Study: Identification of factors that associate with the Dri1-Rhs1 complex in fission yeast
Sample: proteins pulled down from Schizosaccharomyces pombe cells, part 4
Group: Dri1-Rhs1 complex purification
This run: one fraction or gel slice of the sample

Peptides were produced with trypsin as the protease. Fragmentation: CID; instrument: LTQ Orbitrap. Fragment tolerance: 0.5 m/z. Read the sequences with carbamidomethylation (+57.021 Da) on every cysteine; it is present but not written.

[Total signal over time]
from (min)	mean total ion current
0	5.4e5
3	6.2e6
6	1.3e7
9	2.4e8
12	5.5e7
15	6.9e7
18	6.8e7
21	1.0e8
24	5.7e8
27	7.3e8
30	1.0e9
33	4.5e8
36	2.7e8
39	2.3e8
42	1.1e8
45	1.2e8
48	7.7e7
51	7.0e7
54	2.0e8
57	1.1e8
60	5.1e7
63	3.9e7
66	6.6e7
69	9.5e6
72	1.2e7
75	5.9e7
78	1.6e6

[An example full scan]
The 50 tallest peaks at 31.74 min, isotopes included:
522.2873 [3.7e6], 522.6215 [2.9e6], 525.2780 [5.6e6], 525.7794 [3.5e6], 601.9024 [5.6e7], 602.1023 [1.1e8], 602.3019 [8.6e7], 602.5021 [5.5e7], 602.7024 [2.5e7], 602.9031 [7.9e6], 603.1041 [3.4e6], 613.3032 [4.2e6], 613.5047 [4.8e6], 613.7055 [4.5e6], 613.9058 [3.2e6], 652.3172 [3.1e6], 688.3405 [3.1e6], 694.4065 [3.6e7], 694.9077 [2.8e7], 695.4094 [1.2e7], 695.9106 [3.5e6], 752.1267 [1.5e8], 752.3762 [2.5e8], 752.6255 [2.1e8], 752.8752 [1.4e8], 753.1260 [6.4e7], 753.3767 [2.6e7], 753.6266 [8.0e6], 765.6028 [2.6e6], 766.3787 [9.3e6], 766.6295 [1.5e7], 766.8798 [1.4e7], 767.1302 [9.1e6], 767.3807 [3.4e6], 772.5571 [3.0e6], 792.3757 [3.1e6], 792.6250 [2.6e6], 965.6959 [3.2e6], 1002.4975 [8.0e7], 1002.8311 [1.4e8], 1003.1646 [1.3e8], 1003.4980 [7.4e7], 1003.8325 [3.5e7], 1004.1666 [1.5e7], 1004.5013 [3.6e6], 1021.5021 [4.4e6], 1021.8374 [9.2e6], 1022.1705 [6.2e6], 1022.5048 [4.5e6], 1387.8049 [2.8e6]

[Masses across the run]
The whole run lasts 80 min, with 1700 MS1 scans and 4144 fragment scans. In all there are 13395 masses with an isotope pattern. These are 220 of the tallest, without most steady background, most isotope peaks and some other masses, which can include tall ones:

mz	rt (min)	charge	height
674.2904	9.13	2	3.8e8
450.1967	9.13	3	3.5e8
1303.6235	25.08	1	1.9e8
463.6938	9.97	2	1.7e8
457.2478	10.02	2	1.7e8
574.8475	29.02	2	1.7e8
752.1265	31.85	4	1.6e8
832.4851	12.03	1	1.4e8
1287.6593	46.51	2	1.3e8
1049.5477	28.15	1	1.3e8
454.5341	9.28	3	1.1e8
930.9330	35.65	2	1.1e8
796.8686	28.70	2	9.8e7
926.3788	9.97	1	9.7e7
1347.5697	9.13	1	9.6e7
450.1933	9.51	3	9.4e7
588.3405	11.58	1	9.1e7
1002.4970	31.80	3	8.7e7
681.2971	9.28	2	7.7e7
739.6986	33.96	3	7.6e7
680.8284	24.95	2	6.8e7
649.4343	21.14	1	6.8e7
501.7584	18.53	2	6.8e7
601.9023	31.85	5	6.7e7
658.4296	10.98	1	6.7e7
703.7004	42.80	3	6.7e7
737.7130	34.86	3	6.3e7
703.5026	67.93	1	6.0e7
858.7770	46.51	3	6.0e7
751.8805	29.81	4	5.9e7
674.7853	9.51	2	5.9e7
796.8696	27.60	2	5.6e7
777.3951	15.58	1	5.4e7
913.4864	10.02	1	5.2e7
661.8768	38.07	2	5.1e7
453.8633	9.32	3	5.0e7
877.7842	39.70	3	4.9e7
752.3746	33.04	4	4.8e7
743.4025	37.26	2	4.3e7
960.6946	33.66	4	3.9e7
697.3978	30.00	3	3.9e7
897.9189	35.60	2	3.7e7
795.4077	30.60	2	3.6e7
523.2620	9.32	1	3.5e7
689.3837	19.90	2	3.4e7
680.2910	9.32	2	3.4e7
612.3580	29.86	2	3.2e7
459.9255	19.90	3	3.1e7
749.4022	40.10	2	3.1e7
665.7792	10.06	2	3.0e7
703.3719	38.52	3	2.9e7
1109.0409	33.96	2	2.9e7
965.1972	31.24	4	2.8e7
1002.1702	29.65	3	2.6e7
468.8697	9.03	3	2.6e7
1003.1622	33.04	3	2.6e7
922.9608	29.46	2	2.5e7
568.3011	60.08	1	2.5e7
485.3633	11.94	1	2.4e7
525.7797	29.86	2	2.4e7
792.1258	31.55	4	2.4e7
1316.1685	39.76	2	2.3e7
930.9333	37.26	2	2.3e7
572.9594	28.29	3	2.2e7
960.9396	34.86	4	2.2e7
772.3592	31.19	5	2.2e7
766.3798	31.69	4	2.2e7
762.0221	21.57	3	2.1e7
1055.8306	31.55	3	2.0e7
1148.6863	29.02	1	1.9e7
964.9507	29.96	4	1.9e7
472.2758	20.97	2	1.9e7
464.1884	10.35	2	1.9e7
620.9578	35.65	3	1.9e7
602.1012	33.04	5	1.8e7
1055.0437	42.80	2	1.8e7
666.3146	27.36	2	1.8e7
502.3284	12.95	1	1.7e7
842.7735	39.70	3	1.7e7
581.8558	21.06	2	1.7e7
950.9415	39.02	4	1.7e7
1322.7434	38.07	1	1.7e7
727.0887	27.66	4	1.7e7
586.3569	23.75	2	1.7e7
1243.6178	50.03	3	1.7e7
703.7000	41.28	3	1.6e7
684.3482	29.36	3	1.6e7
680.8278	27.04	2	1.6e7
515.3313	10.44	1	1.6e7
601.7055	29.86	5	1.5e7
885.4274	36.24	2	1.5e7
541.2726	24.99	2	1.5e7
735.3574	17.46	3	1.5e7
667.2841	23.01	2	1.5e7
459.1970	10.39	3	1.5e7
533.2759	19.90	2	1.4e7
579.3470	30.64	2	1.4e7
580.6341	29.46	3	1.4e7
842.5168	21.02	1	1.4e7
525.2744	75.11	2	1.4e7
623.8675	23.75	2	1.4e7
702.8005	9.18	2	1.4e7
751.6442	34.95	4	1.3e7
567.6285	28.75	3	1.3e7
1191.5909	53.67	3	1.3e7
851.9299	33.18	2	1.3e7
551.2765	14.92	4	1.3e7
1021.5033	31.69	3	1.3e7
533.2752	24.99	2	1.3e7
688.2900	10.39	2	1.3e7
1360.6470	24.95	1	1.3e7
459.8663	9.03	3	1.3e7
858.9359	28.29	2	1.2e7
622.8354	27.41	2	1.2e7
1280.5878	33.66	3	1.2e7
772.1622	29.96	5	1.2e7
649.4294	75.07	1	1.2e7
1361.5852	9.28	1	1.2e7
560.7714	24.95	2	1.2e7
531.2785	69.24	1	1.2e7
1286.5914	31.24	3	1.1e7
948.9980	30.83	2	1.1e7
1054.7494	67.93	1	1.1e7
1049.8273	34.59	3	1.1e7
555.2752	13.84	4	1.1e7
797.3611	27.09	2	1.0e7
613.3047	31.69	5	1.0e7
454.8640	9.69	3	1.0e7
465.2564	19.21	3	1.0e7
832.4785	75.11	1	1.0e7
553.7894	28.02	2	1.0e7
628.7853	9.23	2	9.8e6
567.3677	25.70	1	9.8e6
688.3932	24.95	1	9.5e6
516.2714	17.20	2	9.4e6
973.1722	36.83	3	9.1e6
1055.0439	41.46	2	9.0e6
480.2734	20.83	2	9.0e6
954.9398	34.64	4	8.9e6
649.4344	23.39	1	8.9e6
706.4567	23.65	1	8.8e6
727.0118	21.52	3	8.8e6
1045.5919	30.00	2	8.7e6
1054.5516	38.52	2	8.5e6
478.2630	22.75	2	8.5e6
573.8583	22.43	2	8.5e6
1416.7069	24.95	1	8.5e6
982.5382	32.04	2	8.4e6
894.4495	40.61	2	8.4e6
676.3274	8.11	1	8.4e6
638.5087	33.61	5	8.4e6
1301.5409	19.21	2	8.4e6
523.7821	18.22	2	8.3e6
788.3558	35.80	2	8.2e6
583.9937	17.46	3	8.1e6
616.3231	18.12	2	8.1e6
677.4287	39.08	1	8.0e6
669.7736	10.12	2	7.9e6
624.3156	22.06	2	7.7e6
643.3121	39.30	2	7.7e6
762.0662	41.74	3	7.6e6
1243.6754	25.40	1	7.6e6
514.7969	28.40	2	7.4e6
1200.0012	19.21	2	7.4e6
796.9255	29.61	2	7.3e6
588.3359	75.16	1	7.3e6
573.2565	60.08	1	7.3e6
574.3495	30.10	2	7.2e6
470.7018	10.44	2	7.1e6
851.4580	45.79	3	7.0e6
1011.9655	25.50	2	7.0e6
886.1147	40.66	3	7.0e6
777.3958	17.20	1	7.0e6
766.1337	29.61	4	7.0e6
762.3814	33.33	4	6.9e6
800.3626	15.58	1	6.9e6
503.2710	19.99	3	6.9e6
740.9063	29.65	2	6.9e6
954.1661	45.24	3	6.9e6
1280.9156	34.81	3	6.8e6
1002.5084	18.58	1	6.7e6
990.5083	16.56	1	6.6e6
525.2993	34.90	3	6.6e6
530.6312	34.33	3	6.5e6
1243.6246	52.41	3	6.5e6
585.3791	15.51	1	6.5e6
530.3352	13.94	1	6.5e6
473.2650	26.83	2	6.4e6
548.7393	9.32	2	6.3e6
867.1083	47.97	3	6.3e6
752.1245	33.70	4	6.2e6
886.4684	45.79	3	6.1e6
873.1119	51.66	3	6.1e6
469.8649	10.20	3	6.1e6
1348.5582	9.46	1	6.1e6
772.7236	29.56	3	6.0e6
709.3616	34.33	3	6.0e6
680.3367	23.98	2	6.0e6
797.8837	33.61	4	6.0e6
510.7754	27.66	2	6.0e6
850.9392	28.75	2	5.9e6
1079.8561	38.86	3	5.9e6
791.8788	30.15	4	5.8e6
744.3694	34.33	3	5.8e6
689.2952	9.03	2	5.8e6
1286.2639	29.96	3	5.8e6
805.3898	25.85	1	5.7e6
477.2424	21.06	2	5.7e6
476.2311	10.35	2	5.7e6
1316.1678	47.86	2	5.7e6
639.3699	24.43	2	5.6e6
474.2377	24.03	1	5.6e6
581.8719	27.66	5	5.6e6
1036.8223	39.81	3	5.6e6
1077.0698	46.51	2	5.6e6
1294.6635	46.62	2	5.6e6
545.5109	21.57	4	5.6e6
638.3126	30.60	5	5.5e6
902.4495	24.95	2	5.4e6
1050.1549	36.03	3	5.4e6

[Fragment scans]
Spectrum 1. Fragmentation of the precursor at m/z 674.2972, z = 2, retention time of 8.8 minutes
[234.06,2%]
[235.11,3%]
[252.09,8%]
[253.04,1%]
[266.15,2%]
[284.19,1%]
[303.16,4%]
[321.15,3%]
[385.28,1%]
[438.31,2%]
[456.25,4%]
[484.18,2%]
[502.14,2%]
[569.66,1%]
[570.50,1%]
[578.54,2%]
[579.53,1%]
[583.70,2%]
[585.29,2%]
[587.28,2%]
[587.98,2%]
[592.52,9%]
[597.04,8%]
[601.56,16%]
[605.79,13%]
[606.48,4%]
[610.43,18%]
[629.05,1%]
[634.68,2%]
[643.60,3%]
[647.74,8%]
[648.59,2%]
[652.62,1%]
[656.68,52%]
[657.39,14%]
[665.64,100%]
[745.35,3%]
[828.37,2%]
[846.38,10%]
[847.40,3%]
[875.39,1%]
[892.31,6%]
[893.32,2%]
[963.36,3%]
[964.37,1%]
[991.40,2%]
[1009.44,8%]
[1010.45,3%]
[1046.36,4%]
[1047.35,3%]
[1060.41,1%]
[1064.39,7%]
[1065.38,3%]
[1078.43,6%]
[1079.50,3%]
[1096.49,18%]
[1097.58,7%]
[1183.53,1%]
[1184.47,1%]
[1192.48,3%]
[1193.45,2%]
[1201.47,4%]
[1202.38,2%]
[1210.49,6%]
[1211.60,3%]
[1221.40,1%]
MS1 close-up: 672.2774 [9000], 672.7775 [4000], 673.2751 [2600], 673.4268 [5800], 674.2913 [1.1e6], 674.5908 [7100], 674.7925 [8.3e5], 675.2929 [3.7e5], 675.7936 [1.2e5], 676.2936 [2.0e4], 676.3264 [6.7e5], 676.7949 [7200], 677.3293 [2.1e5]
Interpreted peaks: 284.19 = y2 +HK, 456.25 = y4 +AT, 846.38 = y7 +TCE, 1009.44 = y8 +Y, 1096.49 = y9 +S, 1210.49 = y10 +N, 605.79 = y10²⁺, 252.09 = b2 +HN, 892.31 = b7, 963.36 = b8 +A, 1064.39 = b9 +T, 1201.47 = b10 +H, 601.56 = b10²⁺, 266.15 = y2-H2O, 828.37 = y7-H2O, 1078.43 = y9-H2O, 1192.48 = y10-H2O, 235.11 = b2-NH3, 321.15 = b3-H2O, 1046.36 = b9-H2O, 665.64 = p-H2O²⁺, 847.40 = y7+i, 893.32 = b7+i, 964.37 = b8+i, 1010.45 = y8+i, 1065.38 = b9+i, 1097.58 = y9+i, 1202.38 = b10+i, 1211.60 = y10+i
Peptide: HNSYTCEATHK 99%

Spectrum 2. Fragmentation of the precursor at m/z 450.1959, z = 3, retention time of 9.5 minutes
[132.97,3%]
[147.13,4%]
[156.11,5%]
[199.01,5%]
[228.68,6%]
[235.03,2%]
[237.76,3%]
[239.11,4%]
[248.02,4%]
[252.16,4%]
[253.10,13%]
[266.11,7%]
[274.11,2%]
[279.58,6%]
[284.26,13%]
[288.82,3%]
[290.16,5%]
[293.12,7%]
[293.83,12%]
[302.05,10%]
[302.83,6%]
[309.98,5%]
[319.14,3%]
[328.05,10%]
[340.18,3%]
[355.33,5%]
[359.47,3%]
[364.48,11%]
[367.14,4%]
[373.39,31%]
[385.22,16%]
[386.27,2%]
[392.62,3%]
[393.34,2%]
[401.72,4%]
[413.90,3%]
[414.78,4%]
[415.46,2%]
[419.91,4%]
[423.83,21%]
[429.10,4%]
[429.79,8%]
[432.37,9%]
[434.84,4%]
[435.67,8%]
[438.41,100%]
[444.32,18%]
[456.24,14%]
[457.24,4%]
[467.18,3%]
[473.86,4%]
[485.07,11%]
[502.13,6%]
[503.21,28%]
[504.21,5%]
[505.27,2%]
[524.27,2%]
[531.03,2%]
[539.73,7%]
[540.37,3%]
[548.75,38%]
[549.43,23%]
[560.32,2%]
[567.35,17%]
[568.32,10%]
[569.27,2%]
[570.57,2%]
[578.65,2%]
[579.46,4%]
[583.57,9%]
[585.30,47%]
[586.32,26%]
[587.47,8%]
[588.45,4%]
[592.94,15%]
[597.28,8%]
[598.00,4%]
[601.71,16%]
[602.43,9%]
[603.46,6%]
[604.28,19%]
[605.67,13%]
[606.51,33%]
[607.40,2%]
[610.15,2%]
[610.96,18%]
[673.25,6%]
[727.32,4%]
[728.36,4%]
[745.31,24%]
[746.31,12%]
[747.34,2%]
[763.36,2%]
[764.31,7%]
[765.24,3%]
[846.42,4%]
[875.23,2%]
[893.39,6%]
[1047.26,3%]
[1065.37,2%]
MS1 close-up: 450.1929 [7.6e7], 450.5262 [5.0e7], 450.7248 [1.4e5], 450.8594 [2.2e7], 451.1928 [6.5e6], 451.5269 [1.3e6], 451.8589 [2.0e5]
Interpreted peaks: 604.28 = y5, 764.31 = y6 +C, 893.39 = y7 +E, 355.33 = b3 +EKP, 456.24 = b4 +T, 585.30 = b5 +E, 745.31 = b6 +C, 373.39 = b6²⁺, 567.35 = b5-H2O, 284.26 = b5-H2O²⁺, 438.41 = y7-H2O²⁺ or b4-H2O, 444.32 = p-H2O³⁺, 457.24 = b4+i, 746.31 = b6+i, 765.24 = y6+i
Peptide: EKPTECPDCGR 99%

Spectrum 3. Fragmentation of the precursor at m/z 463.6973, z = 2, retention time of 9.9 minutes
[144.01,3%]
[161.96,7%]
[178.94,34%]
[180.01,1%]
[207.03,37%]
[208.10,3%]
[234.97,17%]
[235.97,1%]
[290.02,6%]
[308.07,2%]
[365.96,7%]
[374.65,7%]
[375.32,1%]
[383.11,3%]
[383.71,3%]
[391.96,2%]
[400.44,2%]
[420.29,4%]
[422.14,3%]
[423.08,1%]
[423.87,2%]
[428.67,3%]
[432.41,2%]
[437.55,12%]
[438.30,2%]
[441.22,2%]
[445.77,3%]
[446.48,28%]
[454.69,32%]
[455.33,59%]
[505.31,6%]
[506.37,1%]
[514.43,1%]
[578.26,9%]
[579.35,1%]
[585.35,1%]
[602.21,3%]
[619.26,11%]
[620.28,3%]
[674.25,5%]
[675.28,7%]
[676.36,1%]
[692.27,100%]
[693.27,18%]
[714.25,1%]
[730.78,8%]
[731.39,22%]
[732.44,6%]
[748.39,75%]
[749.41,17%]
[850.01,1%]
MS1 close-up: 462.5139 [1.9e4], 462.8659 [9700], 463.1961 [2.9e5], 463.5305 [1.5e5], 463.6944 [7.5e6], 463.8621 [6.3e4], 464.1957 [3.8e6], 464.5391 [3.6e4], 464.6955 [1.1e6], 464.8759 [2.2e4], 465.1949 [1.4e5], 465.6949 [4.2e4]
Interpreted peaks: 178.94 = y1 +C, 308.07 = y2 +E, 422.14 = y3 +N, 578.26 = y4 +R, 692.27 = y5 +N, 420.29 = y6²⁺ +F, 234.97 = b2 +SF, 505.31 = b4 +NR, 619.26 = b5 +N, 748.39 = b6 +E, 290.02 = y2-H2O, 674.25 = y5-H2O, 675.28 = y5-NH3, 602.21 = b5-NH3, 731.39 = b6-NH3, 207.03 = a2, 454.69 = p-H2O²⁺, 506.37 = b4+i, 579.35 = y4+i, 620.28 = b5+i, 676.36 = y5-NH3+i, 693.27 = y5+i, 732.44 = b6-NH3+i, 749.41 = b6+i
Peptide: SFNRNEC 99%

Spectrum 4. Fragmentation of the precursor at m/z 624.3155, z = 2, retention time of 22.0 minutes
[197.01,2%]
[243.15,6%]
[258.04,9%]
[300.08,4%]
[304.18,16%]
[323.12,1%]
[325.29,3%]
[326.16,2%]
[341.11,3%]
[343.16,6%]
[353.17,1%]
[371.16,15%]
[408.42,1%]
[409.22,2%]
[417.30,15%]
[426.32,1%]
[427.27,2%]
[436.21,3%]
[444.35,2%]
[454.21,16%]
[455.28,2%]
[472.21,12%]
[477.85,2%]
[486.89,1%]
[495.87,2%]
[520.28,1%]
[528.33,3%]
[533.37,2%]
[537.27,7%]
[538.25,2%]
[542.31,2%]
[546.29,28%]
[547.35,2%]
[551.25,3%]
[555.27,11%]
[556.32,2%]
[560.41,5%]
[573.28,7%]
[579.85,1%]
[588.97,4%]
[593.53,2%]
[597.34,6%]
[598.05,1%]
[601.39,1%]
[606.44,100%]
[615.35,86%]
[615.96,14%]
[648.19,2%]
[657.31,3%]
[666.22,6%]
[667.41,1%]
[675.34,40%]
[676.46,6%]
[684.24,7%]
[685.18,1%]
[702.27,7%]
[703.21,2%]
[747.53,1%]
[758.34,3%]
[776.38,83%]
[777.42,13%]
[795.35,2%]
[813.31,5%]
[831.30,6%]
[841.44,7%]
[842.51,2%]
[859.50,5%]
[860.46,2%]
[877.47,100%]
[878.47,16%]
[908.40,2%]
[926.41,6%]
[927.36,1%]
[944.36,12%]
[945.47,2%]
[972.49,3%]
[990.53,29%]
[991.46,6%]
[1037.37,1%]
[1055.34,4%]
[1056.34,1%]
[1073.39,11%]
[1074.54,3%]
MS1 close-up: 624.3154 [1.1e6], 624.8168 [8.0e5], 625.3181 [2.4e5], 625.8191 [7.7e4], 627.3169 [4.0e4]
Interpreted peaks: 304.18 = y2 +ER, 417.30 = y3 +L, 546.29 = y4 +E, 675.34 = y5 +E, 776.38 = y6 +T, 877.47 = y7 +T, 990.53 = y8 +L, 495.87 = y8²⁺, 560.41 = y9²⁺ +E, 588.97 = y10²⁺ +G, 258.04 = b3 +AGE, 371.16 = b4 +L, 472.21 = b5 +T, 573.28 = b6 +T, 702.27 = b7 +E, 831.30 = b8 +E, 944.36 = b9 +L, 1073.39 = b10 +E, 528.33 = y4-H2O, 657.31 = y5-H2O, 758.34 = y6-H2O, 859.50 = y7-H2O, 972.49 = y8-H2O, 454.21 = b5-H2O, 555.27 = b6-H2O, 684.24 = b7-H2O, 813.31 = b8-H2O, 926.41 = b9-H2O, 343.16 = a4, 615.35 = p-H2O²⁺, 455.28 = b5-H2O+i, 547.35 = y4+i, 556.32 = b6-H2O+i, 676.46 = y5+i, 685.18 = b7-H2O+i, 703.21 = b7+i, 777.42 = y6+i, 878.47 = y7+i, 927.36 = b9-H2O+i, 945.47 = b9+i, 991.46 = y8+i, 1074.54 = b10+i
Peptide: AGELTTEELER 99%

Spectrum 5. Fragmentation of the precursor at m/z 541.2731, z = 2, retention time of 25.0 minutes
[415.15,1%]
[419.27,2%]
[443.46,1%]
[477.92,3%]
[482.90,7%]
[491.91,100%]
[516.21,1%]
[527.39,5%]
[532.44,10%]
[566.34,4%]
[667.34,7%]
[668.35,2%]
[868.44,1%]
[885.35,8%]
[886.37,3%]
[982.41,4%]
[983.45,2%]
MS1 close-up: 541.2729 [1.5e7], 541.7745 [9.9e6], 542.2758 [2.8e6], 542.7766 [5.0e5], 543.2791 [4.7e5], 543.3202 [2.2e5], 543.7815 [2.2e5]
Interpreted peaks: 419.27 = y5, 566.34 = y6 +M(+15.99), 667.34 = y7 +T, 532.44 = p-H2O²⁺, 668.35 = y7+i
Peptide: LVAMTM(+15.99)GSGAK 90%

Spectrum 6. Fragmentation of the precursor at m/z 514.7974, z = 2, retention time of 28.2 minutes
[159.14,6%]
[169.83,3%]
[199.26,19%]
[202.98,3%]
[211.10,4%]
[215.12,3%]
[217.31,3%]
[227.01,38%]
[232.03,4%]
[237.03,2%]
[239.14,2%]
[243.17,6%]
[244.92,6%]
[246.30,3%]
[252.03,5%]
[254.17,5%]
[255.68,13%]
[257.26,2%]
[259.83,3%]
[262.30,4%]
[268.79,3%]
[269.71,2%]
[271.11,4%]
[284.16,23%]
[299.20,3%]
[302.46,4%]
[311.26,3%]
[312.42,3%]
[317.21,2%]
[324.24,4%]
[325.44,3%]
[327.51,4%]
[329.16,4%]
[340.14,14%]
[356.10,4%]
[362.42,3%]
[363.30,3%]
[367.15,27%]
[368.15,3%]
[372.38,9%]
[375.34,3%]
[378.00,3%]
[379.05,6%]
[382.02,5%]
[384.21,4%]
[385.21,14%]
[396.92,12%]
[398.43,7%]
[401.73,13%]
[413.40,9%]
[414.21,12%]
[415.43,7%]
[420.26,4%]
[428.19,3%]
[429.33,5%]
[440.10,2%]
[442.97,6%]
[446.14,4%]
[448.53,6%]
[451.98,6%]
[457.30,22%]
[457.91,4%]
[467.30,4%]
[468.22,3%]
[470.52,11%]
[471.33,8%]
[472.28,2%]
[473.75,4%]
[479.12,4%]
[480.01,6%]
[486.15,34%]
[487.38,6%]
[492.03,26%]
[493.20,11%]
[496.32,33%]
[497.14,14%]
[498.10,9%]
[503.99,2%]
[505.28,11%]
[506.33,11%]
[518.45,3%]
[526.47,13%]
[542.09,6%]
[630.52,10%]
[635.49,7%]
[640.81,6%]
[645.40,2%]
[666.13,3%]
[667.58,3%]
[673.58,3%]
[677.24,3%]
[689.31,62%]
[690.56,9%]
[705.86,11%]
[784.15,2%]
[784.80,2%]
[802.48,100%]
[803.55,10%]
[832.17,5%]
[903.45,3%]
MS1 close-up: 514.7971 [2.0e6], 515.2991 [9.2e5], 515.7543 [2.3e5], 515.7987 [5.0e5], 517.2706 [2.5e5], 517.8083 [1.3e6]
Interpreted peaks: 363.30 = y3 +TSR, 526.47 = y4 +Y, 689.31 = y5 +Y, 802.48 = y6 +I, 401.73 = y6²⁺, 227.01 = b2 +LL, 340.14 = b3 +I, 199.26 = a2, 803.55 = y6+i
Peptide: LLIYYTSR 98%

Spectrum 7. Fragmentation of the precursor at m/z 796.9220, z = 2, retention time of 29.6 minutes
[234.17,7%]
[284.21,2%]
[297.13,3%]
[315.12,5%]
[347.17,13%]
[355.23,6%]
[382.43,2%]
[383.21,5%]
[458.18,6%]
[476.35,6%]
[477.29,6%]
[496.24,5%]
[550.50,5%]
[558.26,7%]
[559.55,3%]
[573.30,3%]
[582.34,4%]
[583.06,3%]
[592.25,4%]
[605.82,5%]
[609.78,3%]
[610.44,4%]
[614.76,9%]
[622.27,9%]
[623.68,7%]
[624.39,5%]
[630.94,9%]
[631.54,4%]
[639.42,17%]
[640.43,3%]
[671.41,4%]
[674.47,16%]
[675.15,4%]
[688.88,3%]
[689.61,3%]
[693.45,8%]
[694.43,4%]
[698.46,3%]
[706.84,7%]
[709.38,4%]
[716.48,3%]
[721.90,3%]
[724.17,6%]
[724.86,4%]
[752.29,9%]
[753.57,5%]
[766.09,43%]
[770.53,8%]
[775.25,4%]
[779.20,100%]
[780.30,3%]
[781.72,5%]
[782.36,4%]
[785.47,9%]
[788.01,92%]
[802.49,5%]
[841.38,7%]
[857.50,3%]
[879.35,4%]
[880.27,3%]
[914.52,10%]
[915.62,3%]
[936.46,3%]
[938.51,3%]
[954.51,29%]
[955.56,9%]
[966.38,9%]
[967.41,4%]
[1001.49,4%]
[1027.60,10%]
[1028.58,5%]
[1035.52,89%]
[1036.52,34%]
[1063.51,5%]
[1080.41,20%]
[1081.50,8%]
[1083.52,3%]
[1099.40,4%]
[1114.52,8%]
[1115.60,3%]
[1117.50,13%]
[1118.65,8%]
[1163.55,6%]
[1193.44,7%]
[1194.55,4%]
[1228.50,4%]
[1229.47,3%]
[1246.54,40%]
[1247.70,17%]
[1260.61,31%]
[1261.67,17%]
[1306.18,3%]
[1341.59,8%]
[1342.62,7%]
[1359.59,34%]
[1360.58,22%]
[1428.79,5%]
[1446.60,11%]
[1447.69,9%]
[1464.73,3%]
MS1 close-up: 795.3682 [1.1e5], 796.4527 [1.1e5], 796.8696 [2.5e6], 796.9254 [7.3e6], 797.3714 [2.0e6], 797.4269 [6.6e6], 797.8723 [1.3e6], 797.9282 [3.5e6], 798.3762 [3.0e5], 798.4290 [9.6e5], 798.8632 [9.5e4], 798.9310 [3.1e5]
Interpreted peaks: 234.17 = y2 +SK, 347.17 = y3 +I, 476.35 = y4 +E, 639.42 = y5 +Y, 752.29 = y6 +I, 938.51 = y7 +W, 1035.52 = y8 +P, 1163.55 = y9 +K, 1260.61 = y10 +P, 630.94 = y10²⁺, 674.47 = y11²⁺ +S, 724.86 = y12²⁺ +T, 558.26 = b6, 841.38 = b8 +PW, 954.51 = b9 +I, 1117.50 = b10 +Y, 1246.54 = b11 +E, 1359.59 = b12 +I, 1446.60 = b13 +S, 458.18 = y4-H2O, 622.27 = y5-NH3, 315.12 = b4-H2O, 936.46 = b9-H2O, 1099.40 = b10-H2O, 1228.50 = b11-H2O, 1341.59 = b12-H2O, 788.01 = p-H2O²⁺, 640.43 = y5+i, 955.56 = b9+i, 1036.52 = y8+i, 1118.65 = b10+i, 1247.70 = b11+i, 1261.67 = y10+i, 1360.58 = b12+i, 1447.69 = b13+i
Peptide: SGTSPKPWIYEISK 90%

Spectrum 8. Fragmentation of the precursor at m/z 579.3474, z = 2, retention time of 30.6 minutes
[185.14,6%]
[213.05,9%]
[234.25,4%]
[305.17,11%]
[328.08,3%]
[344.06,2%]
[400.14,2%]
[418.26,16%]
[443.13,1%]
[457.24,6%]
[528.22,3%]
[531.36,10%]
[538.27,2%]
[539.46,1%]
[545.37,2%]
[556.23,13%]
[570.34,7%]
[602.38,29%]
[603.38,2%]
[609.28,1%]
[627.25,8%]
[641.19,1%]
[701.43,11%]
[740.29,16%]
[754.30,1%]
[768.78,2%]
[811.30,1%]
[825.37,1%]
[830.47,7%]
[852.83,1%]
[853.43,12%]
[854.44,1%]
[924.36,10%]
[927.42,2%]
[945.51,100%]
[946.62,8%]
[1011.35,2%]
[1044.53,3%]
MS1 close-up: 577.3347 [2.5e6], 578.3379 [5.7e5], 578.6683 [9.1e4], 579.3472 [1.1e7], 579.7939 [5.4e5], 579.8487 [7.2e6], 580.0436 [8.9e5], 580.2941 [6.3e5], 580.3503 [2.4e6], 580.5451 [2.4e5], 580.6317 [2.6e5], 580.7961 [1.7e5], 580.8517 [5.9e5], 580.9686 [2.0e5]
Interpreted peaks: 234.25 = y2 +SK, 305.17 = y3 +A, 418.26 = y4 +I, 531.36 = y5 +I, 602.38 = y6 +A, 701.43 = y7 +V, 830.47 = y8 +E, 945.51 = y9 +D, 1044.53 = y10 +V, 213.05 = b2 +IV, 328.08 = b3 +D, 457.24 = b4 +E, 556.23 = b5 +V, 627.25 = b6 +A, 740.29 = b7 +I, 853.43 = b8 +I, 924.36 = b9 +A, 538.27 = b5-H2O, 609.28 = b6-H2O, 185.14 = a2, 528.22 = a5, 570.34 = p-H2O²⁺, 603.38 = y6+i, 854.44 = b8+i, 946.62 = y9+i
Peptide: IVDEVAIIASK 99%

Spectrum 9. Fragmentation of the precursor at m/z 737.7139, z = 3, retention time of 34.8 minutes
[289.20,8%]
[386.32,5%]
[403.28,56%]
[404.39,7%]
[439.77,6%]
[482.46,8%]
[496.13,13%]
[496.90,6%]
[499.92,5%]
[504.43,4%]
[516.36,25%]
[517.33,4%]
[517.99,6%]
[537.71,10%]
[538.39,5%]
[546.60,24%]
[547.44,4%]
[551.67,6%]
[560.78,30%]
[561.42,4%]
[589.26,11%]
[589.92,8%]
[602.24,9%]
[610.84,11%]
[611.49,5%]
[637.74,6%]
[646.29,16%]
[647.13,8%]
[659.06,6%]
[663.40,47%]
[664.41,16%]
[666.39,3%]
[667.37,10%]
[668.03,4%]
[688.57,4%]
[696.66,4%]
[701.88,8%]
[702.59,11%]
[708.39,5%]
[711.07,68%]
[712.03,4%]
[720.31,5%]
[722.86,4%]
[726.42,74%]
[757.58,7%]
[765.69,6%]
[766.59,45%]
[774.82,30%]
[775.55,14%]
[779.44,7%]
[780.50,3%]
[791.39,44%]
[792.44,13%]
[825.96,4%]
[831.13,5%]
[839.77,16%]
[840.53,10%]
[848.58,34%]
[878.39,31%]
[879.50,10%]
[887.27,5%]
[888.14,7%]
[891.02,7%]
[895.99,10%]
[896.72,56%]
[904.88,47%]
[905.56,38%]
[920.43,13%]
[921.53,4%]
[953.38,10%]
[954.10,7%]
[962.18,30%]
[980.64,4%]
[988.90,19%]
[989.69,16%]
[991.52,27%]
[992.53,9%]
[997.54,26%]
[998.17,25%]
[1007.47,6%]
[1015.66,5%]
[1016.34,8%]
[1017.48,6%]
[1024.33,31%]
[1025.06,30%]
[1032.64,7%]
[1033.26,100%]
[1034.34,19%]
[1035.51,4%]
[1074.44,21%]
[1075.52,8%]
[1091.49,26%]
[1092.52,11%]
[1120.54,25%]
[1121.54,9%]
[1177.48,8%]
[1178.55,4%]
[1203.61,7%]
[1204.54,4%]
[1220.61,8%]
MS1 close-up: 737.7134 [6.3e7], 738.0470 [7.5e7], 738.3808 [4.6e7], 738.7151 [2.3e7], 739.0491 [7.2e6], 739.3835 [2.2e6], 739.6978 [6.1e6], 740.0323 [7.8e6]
Interpreted peaks: 289.20 = y3 +AAK, 403.28 = y4 +N, 516.36 = y5 +I, 663.40 = y6 +F, 791.39 = y7 +Q, 920.43 = y8 +E, 1091.49 = y10 +GN, 546.60 = y10²⁺, 1220.61 = y11 +E, 610.84 = y11²⁺, 667.37 = y12²⁺ +L, 831.13 = y15²⁺ +IDV, 888.14 = y16²⁺ +N, 779.44 = b7, 878.39 = b8 +V, 991.52 = b9 +L, 1120.54 = b10 +E, 560.78 = b10²⁺, 1177.48 = b11 +G, 589.26 = b11²⁺, 711.07 = b13²⁺ +NE, 848.58 = b15²⁺ +QF, 904.88 = b16²⁺ +I, 962.18 = b17²⁺ +N, 997.54 = b18²⁺ +A, 1033.26 = b19²⁺ +A, 895.99 = b16-H2O²⁺, 646.29 = b12²⁺ or b6-H2O, 774.82 = b14²⁺ or y14²⁺, 404.39 = y4+i, 517.33 = y5+i, 780.50 = b7+i, 792.44 = y7+i, 879.50 = b8+i, 921.53 = y8+i, 992.53 = b9+i, 1092.52 = y10+i, 1121.54 = b10+i, 1178.55 = b11+i
Peptide: LGEHNIDVLEGNEQFINAAK 99%

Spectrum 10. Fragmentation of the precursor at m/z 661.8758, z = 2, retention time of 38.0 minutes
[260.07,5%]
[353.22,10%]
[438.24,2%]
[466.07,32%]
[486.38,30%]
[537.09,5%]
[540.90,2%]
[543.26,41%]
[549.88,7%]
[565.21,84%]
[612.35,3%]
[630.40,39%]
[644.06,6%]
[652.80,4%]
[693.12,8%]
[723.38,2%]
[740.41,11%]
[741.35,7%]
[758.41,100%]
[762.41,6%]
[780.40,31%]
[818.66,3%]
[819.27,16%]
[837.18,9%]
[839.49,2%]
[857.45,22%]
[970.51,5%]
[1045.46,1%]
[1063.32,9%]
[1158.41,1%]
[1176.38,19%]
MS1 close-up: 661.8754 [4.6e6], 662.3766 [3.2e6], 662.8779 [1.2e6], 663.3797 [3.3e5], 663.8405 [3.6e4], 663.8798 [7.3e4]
Interpreted peaks: 260.07 = y2 +LK, 486.38 = y4 +PE, 543.26 = y5 +G, 630.40 = y6 +S, 758.41 = y7 +Q, 857.45 = y8 +V, 970.51 = y9 +L, 549.88 = y10²⁺ +Q, 353.22 = b3 +(-17.03)-QIQ, 466.07 = b4 +L, 565.21 = b5 +V, 693.12 = b6 +Q, 780.40 = b7 +S, 837.18 = b8 +G, 1063.32 = b10 +PE, 1176.38 = b11 +L, 612.35 = y6-H2O, 740.41 = y7-H2O, 839.49 = y8-H2O, 762.41 = b7-H2O, 819.27 = b8-H2O, 1045.46 = b10-H2O, 438.24 = a4, 537.09 = a5, 652.80 = p-H2O²⁺
Peptide: (-17.03)-QIQLVQSGPELK 99%

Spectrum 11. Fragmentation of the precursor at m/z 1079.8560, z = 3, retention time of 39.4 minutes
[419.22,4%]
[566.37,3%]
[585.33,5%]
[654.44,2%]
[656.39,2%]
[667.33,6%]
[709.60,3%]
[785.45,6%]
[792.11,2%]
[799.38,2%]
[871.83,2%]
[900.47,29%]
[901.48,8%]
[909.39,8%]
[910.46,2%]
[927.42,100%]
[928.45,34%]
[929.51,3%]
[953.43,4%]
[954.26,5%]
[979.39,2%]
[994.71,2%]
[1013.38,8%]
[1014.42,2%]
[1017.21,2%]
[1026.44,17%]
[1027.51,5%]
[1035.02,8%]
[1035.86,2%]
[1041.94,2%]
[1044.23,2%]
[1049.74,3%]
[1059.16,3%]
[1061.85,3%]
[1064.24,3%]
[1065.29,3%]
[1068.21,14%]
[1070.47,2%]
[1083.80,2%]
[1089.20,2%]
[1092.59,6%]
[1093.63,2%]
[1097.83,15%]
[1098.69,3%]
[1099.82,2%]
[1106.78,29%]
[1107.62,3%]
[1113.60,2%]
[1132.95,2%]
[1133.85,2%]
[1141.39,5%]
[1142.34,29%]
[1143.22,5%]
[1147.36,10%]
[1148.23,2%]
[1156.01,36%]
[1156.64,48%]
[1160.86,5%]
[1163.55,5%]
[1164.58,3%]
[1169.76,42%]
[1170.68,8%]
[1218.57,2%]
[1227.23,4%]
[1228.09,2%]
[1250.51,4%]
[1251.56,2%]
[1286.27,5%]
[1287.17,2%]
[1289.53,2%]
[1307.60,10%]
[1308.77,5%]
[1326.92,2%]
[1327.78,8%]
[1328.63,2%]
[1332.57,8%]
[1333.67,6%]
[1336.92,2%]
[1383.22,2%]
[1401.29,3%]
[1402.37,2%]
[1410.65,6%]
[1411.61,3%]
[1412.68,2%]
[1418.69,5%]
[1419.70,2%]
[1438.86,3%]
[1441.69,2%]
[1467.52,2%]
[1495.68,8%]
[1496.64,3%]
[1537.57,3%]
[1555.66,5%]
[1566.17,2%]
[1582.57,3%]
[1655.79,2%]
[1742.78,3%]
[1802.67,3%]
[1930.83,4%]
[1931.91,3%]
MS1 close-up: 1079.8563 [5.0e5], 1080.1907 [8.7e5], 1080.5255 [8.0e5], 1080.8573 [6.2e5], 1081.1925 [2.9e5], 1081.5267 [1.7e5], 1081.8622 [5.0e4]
Interpreted peaks: 419.22 = y5, 566.37 = y6 +F, 667.33 = y7 +T, 927.42 = y9 +PY, 1026.44 = y10 +V, 1163.55 = y11 +H, 1250.51 = y12 +S, 1307.60 = y13 +G, 1742.78 = y16 +CFQ, 953.43 = y17²⁺ +Y, 1035.02 = y18²⁺ +Y, 1169.76 = y21²⁺ +LGV, 1227.23 = y22²⁺ +D, 585.33 = b5, 656.39 = b6 +A, 785.45 = b7 +E, 900.47 = b8 +D, 1070.47 = b10 +LG, 1332.57 = b12 +VY, 1655.79 = b14 +YC, 1802.67 = b15 +F, 1930.83 = b16 +Q, 1106.78 = b19²⁺ +GSH, 1156.01 = b20²⁺ +V, 1286.27 = b22²⁺ +PY, 1438.86 = b25²⁺ +TFG, 909.39 = y9-H2O, 1097.83 = b19-H2O²⁺ or b19-NH3²⁺, 1147.36 = b20-H2O²⁺ or b20-NH3²⁺, 901.48 = b8+i, 928.45 = y9+i, 1027.51 = y10+i, 1164.58 = y11+i, 1251.56 = y12+i, 1308.77 = y13+i, 1333.67 = b12+i, 1931.91 = b16+i
Peptide: ISRVEAEDLGVYYCFQGSHVPYTFGGGTK 99%

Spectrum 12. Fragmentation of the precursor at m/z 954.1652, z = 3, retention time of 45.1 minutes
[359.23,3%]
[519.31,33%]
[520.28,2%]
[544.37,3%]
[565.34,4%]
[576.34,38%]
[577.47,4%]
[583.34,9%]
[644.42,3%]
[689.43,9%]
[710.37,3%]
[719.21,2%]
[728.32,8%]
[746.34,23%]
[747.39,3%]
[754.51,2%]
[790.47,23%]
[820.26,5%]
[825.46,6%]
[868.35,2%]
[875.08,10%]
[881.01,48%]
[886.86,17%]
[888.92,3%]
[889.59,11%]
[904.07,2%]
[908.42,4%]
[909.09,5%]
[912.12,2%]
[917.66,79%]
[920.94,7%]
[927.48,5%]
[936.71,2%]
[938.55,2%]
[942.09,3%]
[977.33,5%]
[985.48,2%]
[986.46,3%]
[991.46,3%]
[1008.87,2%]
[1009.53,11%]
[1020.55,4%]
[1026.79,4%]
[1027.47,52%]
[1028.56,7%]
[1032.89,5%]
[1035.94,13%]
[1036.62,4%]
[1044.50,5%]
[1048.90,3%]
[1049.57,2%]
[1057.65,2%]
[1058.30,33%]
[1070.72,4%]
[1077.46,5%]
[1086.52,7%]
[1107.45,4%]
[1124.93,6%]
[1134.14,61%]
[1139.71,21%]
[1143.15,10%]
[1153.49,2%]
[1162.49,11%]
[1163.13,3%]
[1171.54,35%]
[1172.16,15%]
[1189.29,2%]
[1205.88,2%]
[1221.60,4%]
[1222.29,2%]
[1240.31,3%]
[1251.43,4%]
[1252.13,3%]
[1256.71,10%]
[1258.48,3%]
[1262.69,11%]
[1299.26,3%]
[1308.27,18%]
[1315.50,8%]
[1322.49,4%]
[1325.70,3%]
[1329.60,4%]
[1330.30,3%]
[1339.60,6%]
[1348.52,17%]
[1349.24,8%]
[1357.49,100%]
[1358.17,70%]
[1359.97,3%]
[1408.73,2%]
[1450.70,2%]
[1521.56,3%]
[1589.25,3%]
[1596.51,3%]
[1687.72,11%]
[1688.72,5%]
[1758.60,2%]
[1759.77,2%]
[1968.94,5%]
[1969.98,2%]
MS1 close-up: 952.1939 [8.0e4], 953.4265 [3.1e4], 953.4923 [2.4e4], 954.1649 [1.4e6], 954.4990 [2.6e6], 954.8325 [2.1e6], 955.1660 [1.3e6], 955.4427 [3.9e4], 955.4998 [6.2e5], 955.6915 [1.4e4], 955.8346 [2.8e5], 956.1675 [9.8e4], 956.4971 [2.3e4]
Interpreted peaks: 359.23 = y3 +LVK, 519.31 = y4 +C, 576.34 = y5 +G, 689.43 = y6 +L, 790.47 = y7 +T, 889.59 = y8 +V, 1020.55 = y9 +M, 1221.60 = y11 +NS, 1450.70 = y13 +QT, 917.66 = y18²⁺, 1058.30 = y21²⁺ +PLA, 1139.71 = y22²⁺ +Y, 1189.29 = y23²⁺ +V, 583.34 = b6, 746.34 = b7 +Y, 1027.47 = b10 +PLA, 1339.60 = b14, 920.94 = b19²⁺, 986.46 = b20²⁺ +M, 1035.94 = b21²⁺ +V, 1086.52 = b22²⁺ +T, 1143.15 = b23²⁺ +L, 1171.54 = b24²⁺ +G, 1308.27 = b26²⁺ +CL, 1357.49 = b27²⁺ +V, 565.34 = b6-H2O, 825.46 = b8-H2O, 938.55 = b9-H2O, 1134.14 = b23-H2O²⁺, 1162.49 = b24-H2O²⁺, 1009.53 = y20²⁺ or b10-H2O, 520.28 = y4+i, 577.47 = y5+i, 747.39 = b7+i, 1028.56 = b10+i
Peptide: TTPPSVYPLAPGSAAQTNSMVTLGCLVK 99%

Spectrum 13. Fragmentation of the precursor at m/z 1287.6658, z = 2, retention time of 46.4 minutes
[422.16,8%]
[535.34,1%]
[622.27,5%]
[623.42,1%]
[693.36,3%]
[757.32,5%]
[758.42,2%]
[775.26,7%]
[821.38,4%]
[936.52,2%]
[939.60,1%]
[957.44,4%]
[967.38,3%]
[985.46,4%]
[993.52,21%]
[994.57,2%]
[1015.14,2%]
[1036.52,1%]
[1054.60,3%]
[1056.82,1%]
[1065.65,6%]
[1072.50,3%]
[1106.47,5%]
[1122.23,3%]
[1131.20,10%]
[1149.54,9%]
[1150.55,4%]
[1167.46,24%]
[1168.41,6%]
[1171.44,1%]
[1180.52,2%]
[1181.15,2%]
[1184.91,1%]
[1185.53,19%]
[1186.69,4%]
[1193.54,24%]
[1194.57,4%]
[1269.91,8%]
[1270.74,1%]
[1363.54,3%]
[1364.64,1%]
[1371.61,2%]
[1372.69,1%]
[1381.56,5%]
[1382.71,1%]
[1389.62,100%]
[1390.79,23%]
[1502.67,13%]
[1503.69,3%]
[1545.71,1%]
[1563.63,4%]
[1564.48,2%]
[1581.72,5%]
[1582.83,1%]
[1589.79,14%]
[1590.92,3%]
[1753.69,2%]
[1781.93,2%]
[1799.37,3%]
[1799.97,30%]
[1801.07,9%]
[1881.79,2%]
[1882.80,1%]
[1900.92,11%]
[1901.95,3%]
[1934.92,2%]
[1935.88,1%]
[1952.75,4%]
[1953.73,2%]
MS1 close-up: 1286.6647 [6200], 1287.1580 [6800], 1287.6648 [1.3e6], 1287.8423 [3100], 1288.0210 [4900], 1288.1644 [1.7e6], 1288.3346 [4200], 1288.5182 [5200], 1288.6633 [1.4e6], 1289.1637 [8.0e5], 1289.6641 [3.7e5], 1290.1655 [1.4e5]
Interpreted peaks: 422.16 = y3 +SCR, 622.27 = y5 +SI, 693.36 = y6 +A, 821.38 = y7 +Q, 936.52 = y8 +D, 993.52 = y9 +G, 1106.47 = y10 +L, 1193.54 = y11 +S, 1389.62 = y13 +PV, 1502.67 = y14 +L, 1589.79 = y15 +S, 1799.97 = y17 +PL, 1900.92 = y18 +T, 1065.65 = y20²⁺ +TQ, 1131.20 = y21²⁺ +M, 1180.52 = y22²⁺ +V, 775.26 = b7, 985.46 = b9 +PL, 1072.50 = b10 +S, 1185.53 = b11 +L, 1381.56 = b13 +PV, 1581.72 = b15 +SL, 1371.61 = y13-H2O, 757.32 = b7-H2O, 967.38 = b9-H2O, 1054.60 = b10-H2O, 1167.46 = b11-H2O, 1363.54 = b13-H2O, 1934.92 = b19-H2O, 957.44 = a9, 623.42 = y5+i, 994.57 = y9+i, 1186.69 = b11+i, 1194.57 = y11+i, 1382.71 = b13+i, 1390.79 = y13+i, 1503.69 = y14+i, 1582.83 = b15+i, 1590.92 = y15+i, 1801.07 = y17+i, 1901.95 = y18+i
Peptide: DVVMTQTPLSLPVSLGDQASISCR 99%

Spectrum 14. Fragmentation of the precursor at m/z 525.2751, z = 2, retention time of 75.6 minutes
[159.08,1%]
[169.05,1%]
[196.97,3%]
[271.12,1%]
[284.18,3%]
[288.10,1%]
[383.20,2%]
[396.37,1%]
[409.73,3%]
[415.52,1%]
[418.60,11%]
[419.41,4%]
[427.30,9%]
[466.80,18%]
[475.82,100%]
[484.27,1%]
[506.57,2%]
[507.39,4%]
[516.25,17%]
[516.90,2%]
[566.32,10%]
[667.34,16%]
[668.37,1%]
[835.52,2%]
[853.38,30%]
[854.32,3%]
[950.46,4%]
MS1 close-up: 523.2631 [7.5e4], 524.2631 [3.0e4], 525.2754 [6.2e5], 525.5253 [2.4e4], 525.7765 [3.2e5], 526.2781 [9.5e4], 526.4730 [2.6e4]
Interpreted peaks: 566.32 = y6, 667.34 = y7 +T, 853.38 = y8 +W, 427.30 = y8²⁺, 950.46 = y9 +P, 475.82 = y9²⁺, 383.20 = b3 +VPW, 484.27 = b4 +T, 835.52 = y8-H2O, 466.80 = y9-H2O²⁺, 418.60 = y8-H2O²⁺ or y8-NH3²⁺, 516.25 = p-H2O²⁺, 159.08 = Imm-W, 668.37 = y7+i, 854.32 = y8+i
Peptide: VPWTFGGGTK 90%

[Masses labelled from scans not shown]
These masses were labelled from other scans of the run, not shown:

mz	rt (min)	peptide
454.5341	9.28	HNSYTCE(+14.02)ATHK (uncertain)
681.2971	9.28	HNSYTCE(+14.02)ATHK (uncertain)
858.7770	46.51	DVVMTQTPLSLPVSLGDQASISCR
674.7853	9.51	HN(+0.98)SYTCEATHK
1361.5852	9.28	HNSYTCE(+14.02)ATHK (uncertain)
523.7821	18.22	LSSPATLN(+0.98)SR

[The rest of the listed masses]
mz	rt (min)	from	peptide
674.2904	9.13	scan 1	HNSYTCEATHK
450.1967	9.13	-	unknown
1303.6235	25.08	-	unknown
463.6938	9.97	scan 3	SFNRNEC
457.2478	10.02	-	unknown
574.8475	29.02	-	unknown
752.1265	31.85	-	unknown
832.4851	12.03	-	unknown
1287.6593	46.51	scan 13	DVVMTQTPLSLPVSLGDQASISCR
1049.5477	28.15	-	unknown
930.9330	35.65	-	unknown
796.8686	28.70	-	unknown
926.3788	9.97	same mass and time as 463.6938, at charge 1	SFNRNEC
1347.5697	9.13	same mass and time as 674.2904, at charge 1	HNSYTCEATHK
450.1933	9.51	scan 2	EKPTECPDCGR
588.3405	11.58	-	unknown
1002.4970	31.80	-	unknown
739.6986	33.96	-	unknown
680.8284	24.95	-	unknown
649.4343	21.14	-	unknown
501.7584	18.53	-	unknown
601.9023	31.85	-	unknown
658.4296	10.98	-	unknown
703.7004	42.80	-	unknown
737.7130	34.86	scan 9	LGEHNIDVLEGNEQFINAAK
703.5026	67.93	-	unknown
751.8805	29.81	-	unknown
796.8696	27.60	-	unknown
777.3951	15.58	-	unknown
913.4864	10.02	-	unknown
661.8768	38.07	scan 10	(-17.03)-QIQLVQSGPELK
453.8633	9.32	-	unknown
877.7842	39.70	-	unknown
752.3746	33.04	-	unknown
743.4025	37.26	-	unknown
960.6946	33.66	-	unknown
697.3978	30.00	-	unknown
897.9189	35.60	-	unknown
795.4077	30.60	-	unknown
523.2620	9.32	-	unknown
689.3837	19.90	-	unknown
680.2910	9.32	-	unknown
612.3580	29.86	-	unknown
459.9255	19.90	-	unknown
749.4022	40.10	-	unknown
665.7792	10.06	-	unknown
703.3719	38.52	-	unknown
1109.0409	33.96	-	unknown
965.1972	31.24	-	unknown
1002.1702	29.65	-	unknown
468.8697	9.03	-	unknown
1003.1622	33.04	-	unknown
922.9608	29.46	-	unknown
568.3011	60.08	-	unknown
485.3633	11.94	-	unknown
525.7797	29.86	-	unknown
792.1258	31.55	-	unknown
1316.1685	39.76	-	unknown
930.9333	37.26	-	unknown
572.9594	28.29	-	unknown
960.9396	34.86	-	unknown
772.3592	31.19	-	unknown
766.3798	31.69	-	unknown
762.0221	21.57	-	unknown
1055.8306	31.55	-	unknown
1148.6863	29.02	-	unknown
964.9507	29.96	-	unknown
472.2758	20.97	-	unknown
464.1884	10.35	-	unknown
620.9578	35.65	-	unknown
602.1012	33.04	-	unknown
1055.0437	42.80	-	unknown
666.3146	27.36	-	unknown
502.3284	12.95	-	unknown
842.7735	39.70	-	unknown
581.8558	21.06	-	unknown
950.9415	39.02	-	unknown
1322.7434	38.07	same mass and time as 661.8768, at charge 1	(-17.03)-QIQLVQSGPELK
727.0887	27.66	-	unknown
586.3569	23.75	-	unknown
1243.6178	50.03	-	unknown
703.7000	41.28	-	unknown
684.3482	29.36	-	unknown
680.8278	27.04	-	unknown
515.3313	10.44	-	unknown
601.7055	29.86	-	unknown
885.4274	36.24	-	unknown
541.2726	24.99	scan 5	LVAMTM(+15.99)GSGAK
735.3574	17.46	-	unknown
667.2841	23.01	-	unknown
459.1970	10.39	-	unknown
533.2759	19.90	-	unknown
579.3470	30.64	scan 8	IVDEVAIIASK
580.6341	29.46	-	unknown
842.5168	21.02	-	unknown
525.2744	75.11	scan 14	VPWTFGGGTK
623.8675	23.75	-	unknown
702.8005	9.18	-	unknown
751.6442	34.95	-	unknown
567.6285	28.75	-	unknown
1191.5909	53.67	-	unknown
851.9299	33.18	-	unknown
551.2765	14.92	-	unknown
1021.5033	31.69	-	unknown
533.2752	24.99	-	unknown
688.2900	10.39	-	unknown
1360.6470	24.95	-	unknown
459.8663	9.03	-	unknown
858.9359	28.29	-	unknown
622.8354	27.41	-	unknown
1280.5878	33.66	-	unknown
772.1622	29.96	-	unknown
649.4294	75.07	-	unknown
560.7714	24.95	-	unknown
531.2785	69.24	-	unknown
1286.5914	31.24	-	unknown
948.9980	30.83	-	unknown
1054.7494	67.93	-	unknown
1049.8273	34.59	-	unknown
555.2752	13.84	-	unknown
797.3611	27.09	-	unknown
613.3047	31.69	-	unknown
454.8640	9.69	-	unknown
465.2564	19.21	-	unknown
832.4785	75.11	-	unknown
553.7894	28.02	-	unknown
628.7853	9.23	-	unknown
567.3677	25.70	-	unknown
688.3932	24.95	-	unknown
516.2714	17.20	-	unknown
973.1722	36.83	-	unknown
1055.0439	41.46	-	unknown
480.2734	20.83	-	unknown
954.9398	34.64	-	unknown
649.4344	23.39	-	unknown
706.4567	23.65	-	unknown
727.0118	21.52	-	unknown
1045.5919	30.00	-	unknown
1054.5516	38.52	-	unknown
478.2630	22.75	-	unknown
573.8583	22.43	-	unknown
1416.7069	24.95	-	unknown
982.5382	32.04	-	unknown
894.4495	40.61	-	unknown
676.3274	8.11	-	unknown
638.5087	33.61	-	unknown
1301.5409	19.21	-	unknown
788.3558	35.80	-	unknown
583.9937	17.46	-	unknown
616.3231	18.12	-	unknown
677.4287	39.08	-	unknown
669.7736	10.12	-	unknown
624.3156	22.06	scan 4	AGELTTEELER
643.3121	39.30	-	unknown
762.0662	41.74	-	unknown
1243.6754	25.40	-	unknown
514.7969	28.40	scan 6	LLIYYTSR
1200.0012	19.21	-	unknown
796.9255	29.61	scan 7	SGTSPKPWIYEISK
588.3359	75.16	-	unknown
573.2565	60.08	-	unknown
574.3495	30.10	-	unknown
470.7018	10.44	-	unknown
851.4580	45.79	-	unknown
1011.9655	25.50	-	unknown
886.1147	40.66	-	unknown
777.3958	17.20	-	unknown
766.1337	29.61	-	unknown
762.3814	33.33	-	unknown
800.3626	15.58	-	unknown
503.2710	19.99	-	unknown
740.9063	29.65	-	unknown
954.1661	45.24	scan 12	TTPPSVYPLAPGSAAQTNSMVTLGCLVK
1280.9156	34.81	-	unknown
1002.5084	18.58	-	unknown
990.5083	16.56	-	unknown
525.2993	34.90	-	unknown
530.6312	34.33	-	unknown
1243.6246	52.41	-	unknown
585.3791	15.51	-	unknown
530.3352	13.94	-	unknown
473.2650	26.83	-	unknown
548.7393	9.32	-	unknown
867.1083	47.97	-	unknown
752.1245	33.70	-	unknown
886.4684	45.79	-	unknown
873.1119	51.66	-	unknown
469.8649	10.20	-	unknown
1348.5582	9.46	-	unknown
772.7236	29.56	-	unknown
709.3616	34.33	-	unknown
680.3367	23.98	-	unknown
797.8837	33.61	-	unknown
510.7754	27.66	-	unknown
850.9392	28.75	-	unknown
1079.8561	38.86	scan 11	ISRVEAEDLGVYYCFQGSHVPYTFGGGTK
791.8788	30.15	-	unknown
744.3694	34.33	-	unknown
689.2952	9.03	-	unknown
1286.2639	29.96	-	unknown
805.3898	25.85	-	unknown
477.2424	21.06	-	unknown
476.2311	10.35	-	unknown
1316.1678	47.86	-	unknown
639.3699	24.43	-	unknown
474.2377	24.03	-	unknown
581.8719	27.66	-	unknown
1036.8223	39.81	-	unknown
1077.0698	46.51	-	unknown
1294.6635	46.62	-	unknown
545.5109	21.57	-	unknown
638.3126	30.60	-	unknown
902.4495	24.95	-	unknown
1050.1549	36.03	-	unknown